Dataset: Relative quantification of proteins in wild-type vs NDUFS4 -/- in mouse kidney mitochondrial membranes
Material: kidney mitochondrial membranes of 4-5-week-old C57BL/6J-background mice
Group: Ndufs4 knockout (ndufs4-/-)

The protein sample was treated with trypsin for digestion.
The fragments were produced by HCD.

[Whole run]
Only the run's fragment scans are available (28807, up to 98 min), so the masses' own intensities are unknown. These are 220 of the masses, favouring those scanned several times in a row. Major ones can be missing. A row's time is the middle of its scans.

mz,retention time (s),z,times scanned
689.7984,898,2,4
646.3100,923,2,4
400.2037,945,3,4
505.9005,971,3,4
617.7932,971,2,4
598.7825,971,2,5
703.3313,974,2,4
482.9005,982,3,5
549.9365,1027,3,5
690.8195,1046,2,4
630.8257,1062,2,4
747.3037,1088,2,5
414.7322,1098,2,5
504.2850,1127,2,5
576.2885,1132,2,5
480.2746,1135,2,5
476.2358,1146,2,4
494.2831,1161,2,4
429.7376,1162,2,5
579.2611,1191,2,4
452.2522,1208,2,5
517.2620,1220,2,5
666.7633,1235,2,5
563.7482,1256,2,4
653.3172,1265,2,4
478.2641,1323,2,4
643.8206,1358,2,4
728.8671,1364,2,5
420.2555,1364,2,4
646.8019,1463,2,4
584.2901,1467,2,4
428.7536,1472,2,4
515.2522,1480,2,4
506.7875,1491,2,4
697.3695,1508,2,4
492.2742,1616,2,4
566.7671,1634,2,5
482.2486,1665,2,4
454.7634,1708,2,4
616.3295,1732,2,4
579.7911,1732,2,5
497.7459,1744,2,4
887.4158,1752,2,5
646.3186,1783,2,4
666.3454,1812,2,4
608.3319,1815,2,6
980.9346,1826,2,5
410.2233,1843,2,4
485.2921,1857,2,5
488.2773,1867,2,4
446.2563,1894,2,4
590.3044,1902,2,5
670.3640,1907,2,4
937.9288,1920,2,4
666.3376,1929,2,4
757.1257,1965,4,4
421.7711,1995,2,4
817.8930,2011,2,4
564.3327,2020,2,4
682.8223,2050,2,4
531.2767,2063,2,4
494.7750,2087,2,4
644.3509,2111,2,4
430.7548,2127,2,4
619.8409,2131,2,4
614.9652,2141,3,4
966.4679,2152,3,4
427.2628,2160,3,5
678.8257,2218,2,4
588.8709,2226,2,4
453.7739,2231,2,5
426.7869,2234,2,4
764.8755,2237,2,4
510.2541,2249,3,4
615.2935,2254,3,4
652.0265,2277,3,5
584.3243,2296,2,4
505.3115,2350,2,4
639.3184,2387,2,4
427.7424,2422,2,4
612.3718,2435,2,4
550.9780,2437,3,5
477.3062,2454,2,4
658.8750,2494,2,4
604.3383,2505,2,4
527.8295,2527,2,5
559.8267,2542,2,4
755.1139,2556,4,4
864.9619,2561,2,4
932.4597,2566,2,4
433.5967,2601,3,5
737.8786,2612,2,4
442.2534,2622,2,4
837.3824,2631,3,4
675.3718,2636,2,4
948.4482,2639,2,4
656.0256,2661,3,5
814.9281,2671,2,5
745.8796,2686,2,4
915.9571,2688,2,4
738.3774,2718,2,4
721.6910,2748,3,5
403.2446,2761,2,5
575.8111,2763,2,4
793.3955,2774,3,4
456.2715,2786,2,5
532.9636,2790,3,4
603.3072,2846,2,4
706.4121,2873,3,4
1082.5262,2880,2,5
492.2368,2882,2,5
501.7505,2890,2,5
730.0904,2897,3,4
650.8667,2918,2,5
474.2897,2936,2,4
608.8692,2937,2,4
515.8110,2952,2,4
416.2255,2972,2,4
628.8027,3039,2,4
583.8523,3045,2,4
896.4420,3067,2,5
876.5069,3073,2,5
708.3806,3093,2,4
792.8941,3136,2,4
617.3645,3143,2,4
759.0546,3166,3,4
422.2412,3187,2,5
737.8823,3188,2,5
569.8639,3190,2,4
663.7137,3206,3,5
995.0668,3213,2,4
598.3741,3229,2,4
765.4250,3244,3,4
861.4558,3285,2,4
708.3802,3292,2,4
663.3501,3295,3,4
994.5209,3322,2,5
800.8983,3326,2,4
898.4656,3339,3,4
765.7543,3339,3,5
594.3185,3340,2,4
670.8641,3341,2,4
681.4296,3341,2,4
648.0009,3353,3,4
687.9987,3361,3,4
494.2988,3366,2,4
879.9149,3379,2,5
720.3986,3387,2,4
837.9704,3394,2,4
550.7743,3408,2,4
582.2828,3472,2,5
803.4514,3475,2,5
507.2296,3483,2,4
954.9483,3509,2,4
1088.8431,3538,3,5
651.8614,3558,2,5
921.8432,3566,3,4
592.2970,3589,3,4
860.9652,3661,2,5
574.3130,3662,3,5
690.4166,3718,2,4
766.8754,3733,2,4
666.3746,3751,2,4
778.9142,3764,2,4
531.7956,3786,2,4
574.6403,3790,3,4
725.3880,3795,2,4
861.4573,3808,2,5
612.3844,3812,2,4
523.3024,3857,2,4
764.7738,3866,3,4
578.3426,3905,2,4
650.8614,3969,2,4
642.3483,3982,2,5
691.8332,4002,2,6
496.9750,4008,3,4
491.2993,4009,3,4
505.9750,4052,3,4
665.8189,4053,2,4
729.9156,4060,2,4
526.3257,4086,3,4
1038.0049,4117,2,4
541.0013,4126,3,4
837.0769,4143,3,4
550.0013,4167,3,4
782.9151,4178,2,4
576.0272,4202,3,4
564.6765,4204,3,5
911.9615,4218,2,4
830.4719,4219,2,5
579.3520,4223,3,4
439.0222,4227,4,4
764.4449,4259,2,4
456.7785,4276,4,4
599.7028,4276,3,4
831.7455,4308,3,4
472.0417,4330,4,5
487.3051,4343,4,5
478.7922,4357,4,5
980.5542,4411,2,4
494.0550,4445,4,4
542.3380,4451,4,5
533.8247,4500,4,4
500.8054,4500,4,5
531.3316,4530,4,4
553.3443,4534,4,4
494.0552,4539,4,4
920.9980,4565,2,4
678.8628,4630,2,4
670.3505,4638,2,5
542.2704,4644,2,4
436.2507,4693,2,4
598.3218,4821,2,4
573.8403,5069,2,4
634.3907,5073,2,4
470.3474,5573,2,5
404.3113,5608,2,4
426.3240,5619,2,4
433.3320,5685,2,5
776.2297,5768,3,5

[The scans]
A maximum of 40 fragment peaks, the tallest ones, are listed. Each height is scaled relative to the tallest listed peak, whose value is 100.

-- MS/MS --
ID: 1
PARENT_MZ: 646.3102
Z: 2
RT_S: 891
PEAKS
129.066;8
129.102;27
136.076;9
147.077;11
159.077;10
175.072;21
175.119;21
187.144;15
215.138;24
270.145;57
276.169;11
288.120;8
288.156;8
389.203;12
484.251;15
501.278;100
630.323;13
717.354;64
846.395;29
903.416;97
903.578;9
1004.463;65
Interpreted peaks:
y1 175.119
y2 276.169
y4 501.278
y5 630.323
y6 717.354
y7 846.395
y8 903.416
y9 1004.463
b2 175.072
b3 288.156
b4 389.203
y4-NH3 484.251
b3-H2O 270.145
a2 147.077
TG internal 159.077
LT-CO internal 187.144
LT internal 215.138
TGE internal 288.120
Suggested sequence: SSLTGESEPQTR (0.99)
From: Sodium/potassium-transporting ATPase subunit alpha-1 (Atp1a1, Q8VDN2) (or a close relative)

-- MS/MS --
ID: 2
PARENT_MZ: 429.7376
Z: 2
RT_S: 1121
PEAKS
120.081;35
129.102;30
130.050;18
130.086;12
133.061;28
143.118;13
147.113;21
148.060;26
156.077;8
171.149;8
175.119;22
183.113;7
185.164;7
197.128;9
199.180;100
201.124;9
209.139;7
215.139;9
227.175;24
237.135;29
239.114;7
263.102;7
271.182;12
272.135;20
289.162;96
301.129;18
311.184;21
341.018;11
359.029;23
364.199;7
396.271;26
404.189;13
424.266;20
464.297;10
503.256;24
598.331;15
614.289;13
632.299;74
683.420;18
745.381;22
Interpreted peaks:
y1 175.119
y2 289.162
y3 404.189
y4 503.256
y5 632.299
y6 745.381
b2 227.175
y2-NH3 272.135
y5-H2O 614.289
a2 199.180
Suggested sequence: LLEVDNR (0.99)
From: Cytochrome c oxidase subunit 2 (Mtco2, P00405)

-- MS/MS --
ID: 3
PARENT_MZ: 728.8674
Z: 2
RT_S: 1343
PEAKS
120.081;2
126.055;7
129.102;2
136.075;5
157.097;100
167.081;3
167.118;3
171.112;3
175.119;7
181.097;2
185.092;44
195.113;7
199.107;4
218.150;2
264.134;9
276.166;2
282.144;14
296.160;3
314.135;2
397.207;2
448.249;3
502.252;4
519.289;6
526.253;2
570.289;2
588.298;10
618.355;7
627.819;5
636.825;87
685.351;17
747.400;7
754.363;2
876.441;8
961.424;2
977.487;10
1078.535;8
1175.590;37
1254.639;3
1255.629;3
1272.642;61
Interpreted peaks:
y1 175.119
y2 276.166
y4 448.249
y5 519.289
y6 618.355
y7 747.400
y8 876.441
y9 977.487
y10 1078.535
y11 1175.590
y11++ 588.298
y12 1272.642
y12++ 636.825
y13++ 685.351
b2 185.092
b3 282.144
y12-H2O 1254.639
y12-H2O++ 627.819
b2-H2O 167.081
b3-H2O 264.134
a2 157.097
PP-CO internal 167.118
VA internal 171.112
PT-H2O internal 181.097
PP internal 195.113
PT internal 199.107
PPT internal 296.160
PPTT internal 397.207
PPTTE internal 526.253
Suggested sequence: SPPPTTEEVAATTR (0.99)
From: Sodium/glucose cotransporter 2 (Slc5a2, Q923I7)

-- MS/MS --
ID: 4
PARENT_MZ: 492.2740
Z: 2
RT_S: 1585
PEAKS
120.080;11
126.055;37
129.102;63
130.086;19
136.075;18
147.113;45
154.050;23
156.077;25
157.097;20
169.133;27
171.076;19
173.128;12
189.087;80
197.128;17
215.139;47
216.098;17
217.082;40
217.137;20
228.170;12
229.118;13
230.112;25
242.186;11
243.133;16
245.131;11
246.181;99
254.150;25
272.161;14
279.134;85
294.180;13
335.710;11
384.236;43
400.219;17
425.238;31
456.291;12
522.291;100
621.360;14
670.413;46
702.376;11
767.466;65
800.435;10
Interpreted peaks:
y1 147.113
y2 246.181
y6 670.413
y6++ 335.710
y7 767.466
y7++ 384.236
b2 217.082
y1-H2O 129.102
y1-NH3 130.086
y2-H2O 228.170
a2 189.087
PPV internal 294.180
PVLD internal 425.238
PPVLD internal 522.291
PPVLDV internal 621.360
Suggested sequence: SEPPVLDVK (0.98)
From: Cytochrome b-c1 complex subunit Rieske, mitochondrial (Uqcrfs1, Q9CR68)

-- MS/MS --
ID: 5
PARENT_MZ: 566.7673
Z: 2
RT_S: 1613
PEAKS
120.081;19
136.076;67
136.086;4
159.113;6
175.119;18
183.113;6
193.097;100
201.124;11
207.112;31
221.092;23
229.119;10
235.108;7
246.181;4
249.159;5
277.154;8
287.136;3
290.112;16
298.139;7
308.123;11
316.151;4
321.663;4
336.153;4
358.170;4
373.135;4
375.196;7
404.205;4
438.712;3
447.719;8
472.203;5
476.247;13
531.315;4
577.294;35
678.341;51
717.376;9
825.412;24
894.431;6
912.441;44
Interpreted peaks:
y1 175.119
y3 375.196
y4 476.247
y5 577.294
y6 678.341
y7 825.412
y8 912.441
b2 221.092
b3 308.123
y2-NH3 287.136
y3-NH3 358.170
y7-H2O++ 404.205
y8-H2O 894.431
y8-H2O++ 447.719
b3-H2O 290.112
a2 193.097
SF-CO internal 207.112
SF internal 235.108
SFT internal 336.153
imm. F 120.081
imm. Y 136.076
Suggested sequence: GYSFTTTAER (0.99)
From: Actin, cytoplasmic 2 (Actg1, P63260) (or a close relative)

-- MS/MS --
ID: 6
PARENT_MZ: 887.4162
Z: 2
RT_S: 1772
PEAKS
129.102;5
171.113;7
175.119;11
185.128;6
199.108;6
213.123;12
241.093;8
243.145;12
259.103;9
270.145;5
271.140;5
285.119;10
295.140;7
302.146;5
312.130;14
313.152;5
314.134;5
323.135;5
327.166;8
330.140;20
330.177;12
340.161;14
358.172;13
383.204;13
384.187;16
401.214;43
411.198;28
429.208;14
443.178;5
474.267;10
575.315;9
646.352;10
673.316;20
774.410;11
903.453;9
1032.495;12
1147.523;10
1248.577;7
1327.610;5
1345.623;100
Interpreted peaks:
y1 175.119
y4 474.267
y5 575.315
y6 646.352
y7 774.410
y8 903.453
y9 1032.495
y10 1147.523
y11 1248.577
y12 1345.623
y12++ 673.316
b5 330.140
b6 429.208
y12-H2O 1327.610
b5-H2O 312.130
b6-H2O 411.198
a5 302.146
a6 401.214
GL internal 171.113
PT internal 199.108
SGGG internal 259.103
GGGV internal 271.140
PTD internal 314.134
QATG internal 358.172
PTDE internal 443.178
Suggested sequence: ASGGGVPTDEEQATGLER (0.99)
From: Cytochrome c oxidase subunit 5B, mitochondrial (Cox5b, P19536)

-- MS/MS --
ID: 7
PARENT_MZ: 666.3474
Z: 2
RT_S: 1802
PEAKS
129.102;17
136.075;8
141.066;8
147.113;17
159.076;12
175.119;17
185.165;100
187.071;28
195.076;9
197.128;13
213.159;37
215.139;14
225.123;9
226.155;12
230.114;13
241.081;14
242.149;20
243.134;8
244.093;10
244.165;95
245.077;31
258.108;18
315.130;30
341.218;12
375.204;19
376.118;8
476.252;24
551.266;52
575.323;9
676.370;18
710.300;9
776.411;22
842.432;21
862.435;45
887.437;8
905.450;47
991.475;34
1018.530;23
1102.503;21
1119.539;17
Interpreted peaks:
y1 147.113
y2 244.165
y3 375.204
y4 476.252
y5 575.323
y6 676.370
y8 862.435
y9 991.475
y10 1119.539
b2 213.159
b3 341.218
y1-H2O 129.102
y2-H2O 226.155
y10-NH3 1102.503
y10-H2O++ 551.266
a2 185.165
EG-CO internal 159.076
EG internal 187.071
QE-CO internal 230.114
LQ internal 242.149
QE internal 258.108
QEG internal 315.130
Suggested sequence: VLQEGETVTMPK (0.99)
From: Glutathione hydrolase 1 proenzyme (Ggt1, Q60928)

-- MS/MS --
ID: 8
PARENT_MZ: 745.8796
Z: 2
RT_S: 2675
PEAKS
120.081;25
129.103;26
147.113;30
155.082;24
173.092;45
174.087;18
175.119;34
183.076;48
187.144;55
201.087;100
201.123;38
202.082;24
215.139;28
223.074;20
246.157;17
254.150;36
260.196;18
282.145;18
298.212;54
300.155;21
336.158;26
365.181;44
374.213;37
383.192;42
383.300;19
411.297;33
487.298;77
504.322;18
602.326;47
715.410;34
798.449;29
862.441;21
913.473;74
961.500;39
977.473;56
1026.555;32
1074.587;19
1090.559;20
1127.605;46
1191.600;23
Interpreted peaks:
y1 175.119
y2 246.157
y4 374.213
y5 487.298
y6 602.326
y7 715.410
y8 862.441
y9 977.473
y10 1090.559
y11 1191.600
b2 201.087
b3 300.155
y8-CH4SO 798.449
y9-CH4SO 913.473
y10-CH4SO 1026.555
y11-CH4SO 1127.605
b2-H2O 183.076
b3-H2O 282.145
b4-H2O 383.192
a2 173.092
TL-CO internal 187.144
VT internal 201.123
TL internal 215.139
Suggested sequence: EAVTLDM(ox)LDLGAAR (0.99)
From: ATP synthase F(1) complex subunit delta, mitochondrial (Atp5f1d, Q9D3D9)

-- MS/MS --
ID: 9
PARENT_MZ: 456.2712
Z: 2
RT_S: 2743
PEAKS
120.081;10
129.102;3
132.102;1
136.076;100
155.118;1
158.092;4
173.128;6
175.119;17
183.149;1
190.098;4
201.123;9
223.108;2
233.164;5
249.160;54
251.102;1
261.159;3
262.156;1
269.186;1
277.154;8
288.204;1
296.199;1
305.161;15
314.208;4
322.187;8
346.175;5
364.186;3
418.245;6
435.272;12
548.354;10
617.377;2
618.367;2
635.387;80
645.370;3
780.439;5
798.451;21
Interpreted peaks:
y1 175.119
y2 322.187
y3 435.272
y4 548.354
y5 635.387
y6 798.451
b2 277.154
b3 364.186
y1-NH3 158.092
y2-NH3 305.161
y3-NH3 418.245
y5-H2O 617.377
y6-H2O 780.439
b3-H2O 346.175
a2 249.160
SL-CO internal 173.128
SL internal 201.123
YS-CO internal 223.108
LF-CO internal 233.164
YS internal 251.102
LF internal 261.159
SLL-H2O internal 296.199
SLL internal 314.208
imm. F 120.081
imm. Y 136.076
Suggested sequence: LYSLLFR (0.99)
From: Cytochrome b-c1 complex subunit 9 (Uqcr10, Q8R1I1)

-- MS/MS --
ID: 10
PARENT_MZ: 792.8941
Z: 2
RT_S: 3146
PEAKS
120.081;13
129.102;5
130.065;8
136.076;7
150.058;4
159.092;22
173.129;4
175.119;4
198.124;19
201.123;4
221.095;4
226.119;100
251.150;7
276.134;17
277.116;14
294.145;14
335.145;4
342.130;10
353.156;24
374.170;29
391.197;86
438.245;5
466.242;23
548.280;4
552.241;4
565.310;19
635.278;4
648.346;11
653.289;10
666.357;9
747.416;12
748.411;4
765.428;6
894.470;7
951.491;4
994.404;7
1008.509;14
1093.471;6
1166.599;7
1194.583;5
Interpreted peaks:
y2 294.145
y3 391.197
b3 353.156
b4 466.242
b5 565.310
b6 666.357
b7 765.428
b8 894.470
b9 951.491
b10 1008.509
b11 1194.583
y2-H2O 276.134
y2-NH3 277.116
y3-NH3 374.170
b3-H2O 335.145
b5-NH3 548.280
b6-H2O 648.346
b7-H2O 747.416
a4 438.245
a11 1166.599
VT-CO internal 173.129
PQ-CO internal 198.124
VT internal 201.123
PQ internal 226.119
HL internal 251.150
imm. F 120.081
imm. W 159.092
Suggested sequence: TNHLVTVEGGWPQF (0.99)
From: Pyruvate dehydrogenase E1 component subunit beta, mitochondrial (Pdhb, Q9D051)

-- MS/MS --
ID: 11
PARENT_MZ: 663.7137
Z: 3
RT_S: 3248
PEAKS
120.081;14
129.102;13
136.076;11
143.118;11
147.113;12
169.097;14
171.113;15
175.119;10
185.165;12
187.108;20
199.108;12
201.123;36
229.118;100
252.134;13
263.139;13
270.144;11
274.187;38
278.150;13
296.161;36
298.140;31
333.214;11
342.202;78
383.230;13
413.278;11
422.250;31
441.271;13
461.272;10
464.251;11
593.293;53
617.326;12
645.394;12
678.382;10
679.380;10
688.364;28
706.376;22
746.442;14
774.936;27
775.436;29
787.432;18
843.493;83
Interpreted peaks:
y1 147.113
y3 333.214
y4 461.272
y6 645.394
y7 746.442
y8 843.493
y8++ 422.250
y15++ 774.936
b2 229.118
b3 342.202
b4 441.271
y1-H2O 129.102
a2 201.123
a4 413.278
PA internal 169.097
PT-CO internal 171.113
SV internal 187.108
PT internal 199.108
TPA-H2O internal 252.134
TPA internal 270.144
PPT-H2O internal 278.150
PPT internal 296.161
PAE internal 298.140
IPTA internal 383.230
PPTPA internal 464.251
PPTPAE internal 593.293
y15++ isotope 775.436
Suggested sequence: VELVPPTPAEIPTAIQSVK (0.99)
From: ATP synthase F(0) complex subunit g, mitochondrial (Atp5mg, Q9CPQ8)

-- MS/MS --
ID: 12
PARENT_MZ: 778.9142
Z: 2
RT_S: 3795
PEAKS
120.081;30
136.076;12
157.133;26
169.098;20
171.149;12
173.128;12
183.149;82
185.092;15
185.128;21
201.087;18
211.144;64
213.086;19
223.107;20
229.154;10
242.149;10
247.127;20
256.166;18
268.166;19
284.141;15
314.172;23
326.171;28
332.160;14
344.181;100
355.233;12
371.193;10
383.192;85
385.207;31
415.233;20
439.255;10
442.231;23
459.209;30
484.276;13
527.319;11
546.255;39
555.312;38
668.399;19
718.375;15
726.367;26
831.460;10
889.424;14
Interpreted peaks:
y2 247.127
y3 344.181
y4 459.209
y7 726.367
y8 889.424
b2 185.128
b3 256.166
b4 385.207
b6 555.312
b7 668.399
b8 831.460
y3-H2O 326.171
a2 157.133
a6 527.319
PAV internal 268.166
IAE internal 314.172
YPA internal 332.160
AELG internal 371.193
PAVD internal 383.192
imm. Y 136.076
Suggested sequence: AIAELGIYPAVDPLD (0.98)
From: ATP synthase F(1) complex catalytic subunit beta, mitochondrial (Atp5f1b, P56480)

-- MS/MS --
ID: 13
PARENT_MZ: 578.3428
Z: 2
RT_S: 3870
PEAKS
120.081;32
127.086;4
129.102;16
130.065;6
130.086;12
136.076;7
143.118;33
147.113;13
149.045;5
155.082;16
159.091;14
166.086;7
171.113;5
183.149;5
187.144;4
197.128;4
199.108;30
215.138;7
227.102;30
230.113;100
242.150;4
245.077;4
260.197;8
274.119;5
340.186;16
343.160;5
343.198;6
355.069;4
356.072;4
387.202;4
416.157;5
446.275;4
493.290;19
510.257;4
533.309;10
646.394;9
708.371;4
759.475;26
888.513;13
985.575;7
Interpreted peaks:
y1 147.113
y2 260.197
y3 446.275
y4 533.309
y5 646.394
y6 759.475
y7 888.513
y8 985.575
y8++ 493.290
b2 171.113
y1-H2O 129.102
y1-NH3 130.086
a2 143.118
IPE internal 340.186
LSW internal 387.202
imm. W 159.091
Suggested sequence: GIPELLSWLK (0.99)
From: Kynurenine/alpha-aminoadipate aminotransferase, mitochondrial (Aadat, Q9WVM8)

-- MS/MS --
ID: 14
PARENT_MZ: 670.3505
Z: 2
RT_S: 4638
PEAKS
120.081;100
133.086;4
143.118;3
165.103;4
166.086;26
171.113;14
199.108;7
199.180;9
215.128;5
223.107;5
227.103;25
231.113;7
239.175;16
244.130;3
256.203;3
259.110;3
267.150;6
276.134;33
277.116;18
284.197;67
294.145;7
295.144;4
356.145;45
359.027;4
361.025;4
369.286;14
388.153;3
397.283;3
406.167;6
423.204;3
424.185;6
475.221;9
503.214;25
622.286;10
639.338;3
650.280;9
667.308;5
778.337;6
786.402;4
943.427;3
Interpreted peaks:
y1 166.086
y2 294.145
y7 943.427
b2 171.113
b3 284.197
b4 397.283
y2-H2O 276.134
y2-NH3 277.116
y3-H2O 423.204
y3-NH3 424.185
a2 143.118
a3 256.203
a4 369.286
PE-CO internal 199.108
PE internal 227.103
FF-CO internal 267.150
FF internal 295.144
PEE internal 356.145
PEEF internal 503.214
PEEFF internal 650.280
PEEFFQ internal 778.337
imm. F 120.081
Suggested sequence: LGLIPEEFFQF (0.99)
From: ATP synthase peripheral stalk subunit b, mitochondrial (Atp5pb, Q9CQQ7)

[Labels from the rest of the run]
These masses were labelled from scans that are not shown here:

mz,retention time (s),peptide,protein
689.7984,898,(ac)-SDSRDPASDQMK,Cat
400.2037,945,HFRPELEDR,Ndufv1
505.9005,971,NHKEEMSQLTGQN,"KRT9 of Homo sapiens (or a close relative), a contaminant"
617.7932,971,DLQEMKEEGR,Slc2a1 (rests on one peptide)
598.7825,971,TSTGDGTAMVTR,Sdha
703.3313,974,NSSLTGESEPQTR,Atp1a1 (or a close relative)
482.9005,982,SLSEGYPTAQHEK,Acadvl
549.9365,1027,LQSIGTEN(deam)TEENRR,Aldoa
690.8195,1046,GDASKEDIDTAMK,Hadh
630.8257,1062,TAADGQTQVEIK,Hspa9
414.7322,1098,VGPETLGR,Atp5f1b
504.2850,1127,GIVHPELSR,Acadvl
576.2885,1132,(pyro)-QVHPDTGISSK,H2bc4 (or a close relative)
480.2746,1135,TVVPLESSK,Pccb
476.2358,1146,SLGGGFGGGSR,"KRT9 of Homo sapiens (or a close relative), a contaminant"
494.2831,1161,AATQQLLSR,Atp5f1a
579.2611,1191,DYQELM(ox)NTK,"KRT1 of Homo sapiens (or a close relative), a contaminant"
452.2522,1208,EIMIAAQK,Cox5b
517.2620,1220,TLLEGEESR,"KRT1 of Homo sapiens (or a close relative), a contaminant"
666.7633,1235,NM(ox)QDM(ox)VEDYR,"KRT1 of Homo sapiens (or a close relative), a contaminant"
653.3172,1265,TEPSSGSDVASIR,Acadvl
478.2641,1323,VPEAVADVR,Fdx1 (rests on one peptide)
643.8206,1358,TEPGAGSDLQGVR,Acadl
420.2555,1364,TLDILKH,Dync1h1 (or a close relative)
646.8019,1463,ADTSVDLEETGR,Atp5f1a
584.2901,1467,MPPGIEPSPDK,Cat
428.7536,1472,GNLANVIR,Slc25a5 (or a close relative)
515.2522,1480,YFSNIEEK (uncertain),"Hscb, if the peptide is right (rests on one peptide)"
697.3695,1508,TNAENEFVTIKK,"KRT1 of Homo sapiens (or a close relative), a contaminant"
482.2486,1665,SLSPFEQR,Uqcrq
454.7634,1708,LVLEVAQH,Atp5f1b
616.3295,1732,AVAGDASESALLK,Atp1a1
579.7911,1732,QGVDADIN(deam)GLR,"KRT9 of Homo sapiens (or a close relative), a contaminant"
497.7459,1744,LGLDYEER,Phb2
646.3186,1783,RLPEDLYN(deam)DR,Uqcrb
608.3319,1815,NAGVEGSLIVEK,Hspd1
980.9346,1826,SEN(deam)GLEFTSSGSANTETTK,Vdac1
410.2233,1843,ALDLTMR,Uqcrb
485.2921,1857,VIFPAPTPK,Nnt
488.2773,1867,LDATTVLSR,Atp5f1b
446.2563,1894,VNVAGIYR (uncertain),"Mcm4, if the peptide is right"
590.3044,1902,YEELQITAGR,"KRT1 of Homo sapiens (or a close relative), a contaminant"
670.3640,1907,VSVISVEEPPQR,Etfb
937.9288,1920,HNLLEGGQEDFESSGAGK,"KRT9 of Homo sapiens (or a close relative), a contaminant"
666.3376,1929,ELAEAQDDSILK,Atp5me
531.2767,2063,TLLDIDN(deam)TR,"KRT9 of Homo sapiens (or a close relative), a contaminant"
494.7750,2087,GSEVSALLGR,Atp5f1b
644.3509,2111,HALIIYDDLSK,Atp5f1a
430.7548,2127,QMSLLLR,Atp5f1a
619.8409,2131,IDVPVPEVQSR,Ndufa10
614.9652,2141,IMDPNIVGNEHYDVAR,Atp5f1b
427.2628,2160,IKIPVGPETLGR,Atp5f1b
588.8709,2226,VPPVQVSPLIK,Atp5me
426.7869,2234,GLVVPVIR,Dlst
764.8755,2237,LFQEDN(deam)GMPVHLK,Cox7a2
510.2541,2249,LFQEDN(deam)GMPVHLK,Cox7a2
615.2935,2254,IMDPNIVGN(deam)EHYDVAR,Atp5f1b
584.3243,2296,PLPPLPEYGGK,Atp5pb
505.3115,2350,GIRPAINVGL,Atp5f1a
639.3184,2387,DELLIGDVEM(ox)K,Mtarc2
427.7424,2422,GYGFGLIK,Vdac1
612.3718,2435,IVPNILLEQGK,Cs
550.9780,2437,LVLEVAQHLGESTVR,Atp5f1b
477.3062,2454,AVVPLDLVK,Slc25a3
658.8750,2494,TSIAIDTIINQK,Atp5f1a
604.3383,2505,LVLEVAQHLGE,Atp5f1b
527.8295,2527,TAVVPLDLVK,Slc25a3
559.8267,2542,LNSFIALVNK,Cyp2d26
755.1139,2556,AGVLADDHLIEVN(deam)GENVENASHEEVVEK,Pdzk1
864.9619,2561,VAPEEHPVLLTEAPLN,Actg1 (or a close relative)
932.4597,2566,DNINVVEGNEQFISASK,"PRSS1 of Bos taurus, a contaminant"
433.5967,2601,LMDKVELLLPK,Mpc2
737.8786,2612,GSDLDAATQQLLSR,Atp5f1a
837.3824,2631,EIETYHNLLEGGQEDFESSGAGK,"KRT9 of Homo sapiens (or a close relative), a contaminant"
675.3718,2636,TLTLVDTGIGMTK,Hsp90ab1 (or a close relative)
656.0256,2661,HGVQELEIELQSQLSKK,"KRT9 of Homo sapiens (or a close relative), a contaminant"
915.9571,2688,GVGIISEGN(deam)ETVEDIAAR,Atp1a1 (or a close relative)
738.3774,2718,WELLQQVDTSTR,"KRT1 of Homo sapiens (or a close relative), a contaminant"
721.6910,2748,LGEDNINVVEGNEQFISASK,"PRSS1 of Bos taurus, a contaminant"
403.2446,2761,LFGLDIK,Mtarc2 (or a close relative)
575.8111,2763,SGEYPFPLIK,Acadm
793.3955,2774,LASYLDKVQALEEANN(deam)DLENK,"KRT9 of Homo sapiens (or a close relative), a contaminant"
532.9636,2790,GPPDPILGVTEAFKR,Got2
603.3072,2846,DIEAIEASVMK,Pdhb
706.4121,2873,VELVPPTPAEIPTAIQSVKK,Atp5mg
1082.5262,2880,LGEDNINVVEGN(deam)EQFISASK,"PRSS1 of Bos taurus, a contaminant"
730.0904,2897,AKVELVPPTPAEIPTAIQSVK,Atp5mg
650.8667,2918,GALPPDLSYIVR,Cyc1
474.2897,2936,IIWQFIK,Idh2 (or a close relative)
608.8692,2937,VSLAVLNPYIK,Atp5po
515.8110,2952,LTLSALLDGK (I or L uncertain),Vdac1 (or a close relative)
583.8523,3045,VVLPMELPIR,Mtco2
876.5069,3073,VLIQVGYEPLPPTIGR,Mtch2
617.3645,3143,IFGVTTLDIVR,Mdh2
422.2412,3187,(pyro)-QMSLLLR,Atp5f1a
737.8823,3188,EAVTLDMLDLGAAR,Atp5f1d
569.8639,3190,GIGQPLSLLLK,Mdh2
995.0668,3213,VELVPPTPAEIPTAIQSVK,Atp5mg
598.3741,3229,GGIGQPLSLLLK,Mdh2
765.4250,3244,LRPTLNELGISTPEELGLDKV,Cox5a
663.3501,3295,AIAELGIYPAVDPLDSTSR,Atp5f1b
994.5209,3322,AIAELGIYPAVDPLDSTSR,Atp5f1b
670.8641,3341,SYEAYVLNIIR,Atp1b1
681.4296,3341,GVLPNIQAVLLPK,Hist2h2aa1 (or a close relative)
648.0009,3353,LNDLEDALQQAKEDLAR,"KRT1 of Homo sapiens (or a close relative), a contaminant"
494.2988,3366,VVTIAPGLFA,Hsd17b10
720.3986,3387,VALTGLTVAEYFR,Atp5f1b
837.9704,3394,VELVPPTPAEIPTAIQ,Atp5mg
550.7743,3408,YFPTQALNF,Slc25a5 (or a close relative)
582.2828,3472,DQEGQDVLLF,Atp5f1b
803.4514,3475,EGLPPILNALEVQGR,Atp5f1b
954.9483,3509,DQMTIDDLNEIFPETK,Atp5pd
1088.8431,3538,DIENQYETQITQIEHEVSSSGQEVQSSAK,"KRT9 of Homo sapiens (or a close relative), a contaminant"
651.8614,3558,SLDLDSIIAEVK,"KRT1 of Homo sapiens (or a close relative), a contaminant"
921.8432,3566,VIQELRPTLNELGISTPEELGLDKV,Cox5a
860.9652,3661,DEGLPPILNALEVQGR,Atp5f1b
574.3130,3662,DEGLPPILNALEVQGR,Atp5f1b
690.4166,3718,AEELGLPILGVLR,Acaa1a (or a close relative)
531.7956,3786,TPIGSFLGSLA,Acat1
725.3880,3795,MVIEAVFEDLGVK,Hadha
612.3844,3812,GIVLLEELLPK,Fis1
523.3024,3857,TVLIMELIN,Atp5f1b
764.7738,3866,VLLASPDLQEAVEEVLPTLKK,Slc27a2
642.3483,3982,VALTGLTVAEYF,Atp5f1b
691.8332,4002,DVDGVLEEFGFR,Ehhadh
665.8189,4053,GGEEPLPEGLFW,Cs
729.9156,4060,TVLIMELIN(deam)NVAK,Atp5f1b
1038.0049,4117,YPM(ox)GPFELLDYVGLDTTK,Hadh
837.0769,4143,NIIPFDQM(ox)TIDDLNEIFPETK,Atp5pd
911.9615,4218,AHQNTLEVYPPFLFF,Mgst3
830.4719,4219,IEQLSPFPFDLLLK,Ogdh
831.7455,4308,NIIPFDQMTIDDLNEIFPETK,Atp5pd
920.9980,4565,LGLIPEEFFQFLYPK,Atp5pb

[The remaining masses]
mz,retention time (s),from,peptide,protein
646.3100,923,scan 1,SSLTGESEPQTR,Atp1a1 (or a close relative)
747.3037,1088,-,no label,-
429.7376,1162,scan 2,LLEVDNR,Mtco2
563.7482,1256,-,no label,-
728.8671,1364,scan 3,SPPPTTEEVAATTR,Slc5a2
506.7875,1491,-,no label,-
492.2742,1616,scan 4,SEPPVLDVK,Uqcrfs1
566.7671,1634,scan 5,GYSFTTTAER,Actg1 (or a close relative)
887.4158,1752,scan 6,ASGGGVPTDEEQATGLER,Cox5b
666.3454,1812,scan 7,VLQEGETVTMPK,Ggt1
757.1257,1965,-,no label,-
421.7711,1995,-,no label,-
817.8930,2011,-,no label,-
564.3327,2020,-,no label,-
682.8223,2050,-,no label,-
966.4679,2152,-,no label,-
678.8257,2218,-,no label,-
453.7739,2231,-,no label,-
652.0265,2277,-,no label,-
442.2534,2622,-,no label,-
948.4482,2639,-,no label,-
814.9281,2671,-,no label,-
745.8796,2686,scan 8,EAVTLDM(ox)LDLGAAR,Atp5f1d
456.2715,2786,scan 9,LYSLLFR,Uqcr10
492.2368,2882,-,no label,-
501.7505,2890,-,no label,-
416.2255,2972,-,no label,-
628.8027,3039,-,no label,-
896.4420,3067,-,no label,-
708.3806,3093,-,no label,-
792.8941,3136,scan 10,TNHLVTVEGGWPQF,Pdhb
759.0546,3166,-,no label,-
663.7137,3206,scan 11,VELVPPTPAEIPTAIQSVK,Atp5mg
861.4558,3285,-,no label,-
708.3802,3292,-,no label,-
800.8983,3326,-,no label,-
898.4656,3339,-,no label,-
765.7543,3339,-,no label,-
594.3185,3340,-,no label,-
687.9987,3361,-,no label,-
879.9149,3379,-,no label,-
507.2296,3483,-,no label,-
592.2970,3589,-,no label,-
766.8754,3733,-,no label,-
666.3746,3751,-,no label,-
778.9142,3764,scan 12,AIAELGIYPAVDPLD,Atp5f1b
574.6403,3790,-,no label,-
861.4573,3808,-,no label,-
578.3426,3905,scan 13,GIPELLSWLK,Aadat
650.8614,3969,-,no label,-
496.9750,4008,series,"likely a PEG-type polymer or detergent, in a series 44.026 Da apart in neutral mass",-
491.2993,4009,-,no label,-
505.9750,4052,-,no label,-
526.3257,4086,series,"likely a PEG-type polymer or detergent, in a series 44.026 Da apart in neutral mass",-
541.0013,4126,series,"likely a PEG-type polymer or detergent, in a series 44.026 Da apart in neutral mass",-
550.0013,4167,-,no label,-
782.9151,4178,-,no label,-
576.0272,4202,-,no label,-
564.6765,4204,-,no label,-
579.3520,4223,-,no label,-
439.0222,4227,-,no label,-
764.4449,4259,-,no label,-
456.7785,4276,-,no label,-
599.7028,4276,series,"likely a PEG-type polymer or detergent, in a series 44.026 Da apart in neutral mass",-
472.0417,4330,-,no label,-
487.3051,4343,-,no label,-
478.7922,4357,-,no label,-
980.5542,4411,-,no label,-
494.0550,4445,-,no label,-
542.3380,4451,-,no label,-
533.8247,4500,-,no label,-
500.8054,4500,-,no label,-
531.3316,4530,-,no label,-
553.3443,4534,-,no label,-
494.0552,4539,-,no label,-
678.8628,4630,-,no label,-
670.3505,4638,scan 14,LGLIPEEFFQF,Atp5pb
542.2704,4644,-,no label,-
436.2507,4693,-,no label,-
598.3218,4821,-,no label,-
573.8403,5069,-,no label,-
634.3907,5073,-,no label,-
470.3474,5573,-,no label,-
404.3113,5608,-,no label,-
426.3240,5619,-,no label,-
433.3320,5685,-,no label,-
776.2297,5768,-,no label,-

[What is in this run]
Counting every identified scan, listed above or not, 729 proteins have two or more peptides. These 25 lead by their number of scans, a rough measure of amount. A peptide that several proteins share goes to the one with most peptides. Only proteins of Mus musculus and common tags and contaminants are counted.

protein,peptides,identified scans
"ATP synthase F(1) complex catalytic subunit beta, mitochondrial (Atp5f1b, P56480)",125,470
"ATP synthase F(1) complex subunit alpha, mitochondrial (Atp5f1a, Q03265)",96,276
"Keratin, type I cytoskeletal 9 (KRT9, P35527, Homo sapiens), a common contaminant",90,263
"Keratin, type II cytoskeletal 1 (KRT1, P04264, Homo sapiens), a common contaminant",84,251
"Sodium/potassium-transporting ATPase subunit alpha-1 (Atp1a1, Q8VDN2)",61,140
"Trifunctional enzyme subunit alpha, mitochondrial (Hadha, Q8BMS1)",53,122
"Low-density lipoprotein receptor-related protein 2 (Lrp2, A2ARV4)",89,121
"Spectrin alpha chain, non-erythrocytic 1 (Sptan1, P16546)",96,117
"Spectrin beta chain, non-erythrocytic 1 (Sptbn1, Q62261)",74,99
"Actin, cytoplasmic 2 (Actg1, P63260) (or a close relative)",45,97
"Cytochrome b-c1 complex subunit 1, mitochondrial (Uqcrc1, Q9CZ13)",39,90
"Peroxisomal bifunctional enzyme (Ehhadh, Q9DBM2)",53,87
"Aconitate hydratase, mitochondrial (Aco2, Q99KI0)",45,85
"Isocitrate dehydrogenase [NADP], mitochondrial (Idh2, P54071)",33,78
"Succinate dehydrogenase [ubiquinone] flavoprotein subunit, mitochondrial (Sdha, Q8K2B3)",40,77
"MICOS complex subunit Mic60 (Immt, Q8CAQ8)",41,73
"Cytochrome c oxidase subunit 5A, mitochondrial (Cox5a, P12787)",26,73
"60 kDa heat shock protein, mitochondrial (Hspd1, P63038)",37,72
"Glutamate dehydrogenase 1, mitochondrial (Glud1, P26443)",43,71
"ADP/ATP translocase 2 (Slc25a5, P51881)",37,70
"Myosin-9 (Myh9, Q8VDD5)",56,68
"Hydroxyacyl-coenzyme A dehydrogenase, mitochondrial (Hadh, Q61425)",30,68
"Solute carrier family 25 member 3 (Slc25a3, Q8VEM8)",33,67
"2-oxoglutarate dehydrogenase complex component E1 (Ogdh, Q60597)",33,66
"Serine protease 1 (PRSS1, P00760, Bos taurus), a common contaminant",22,65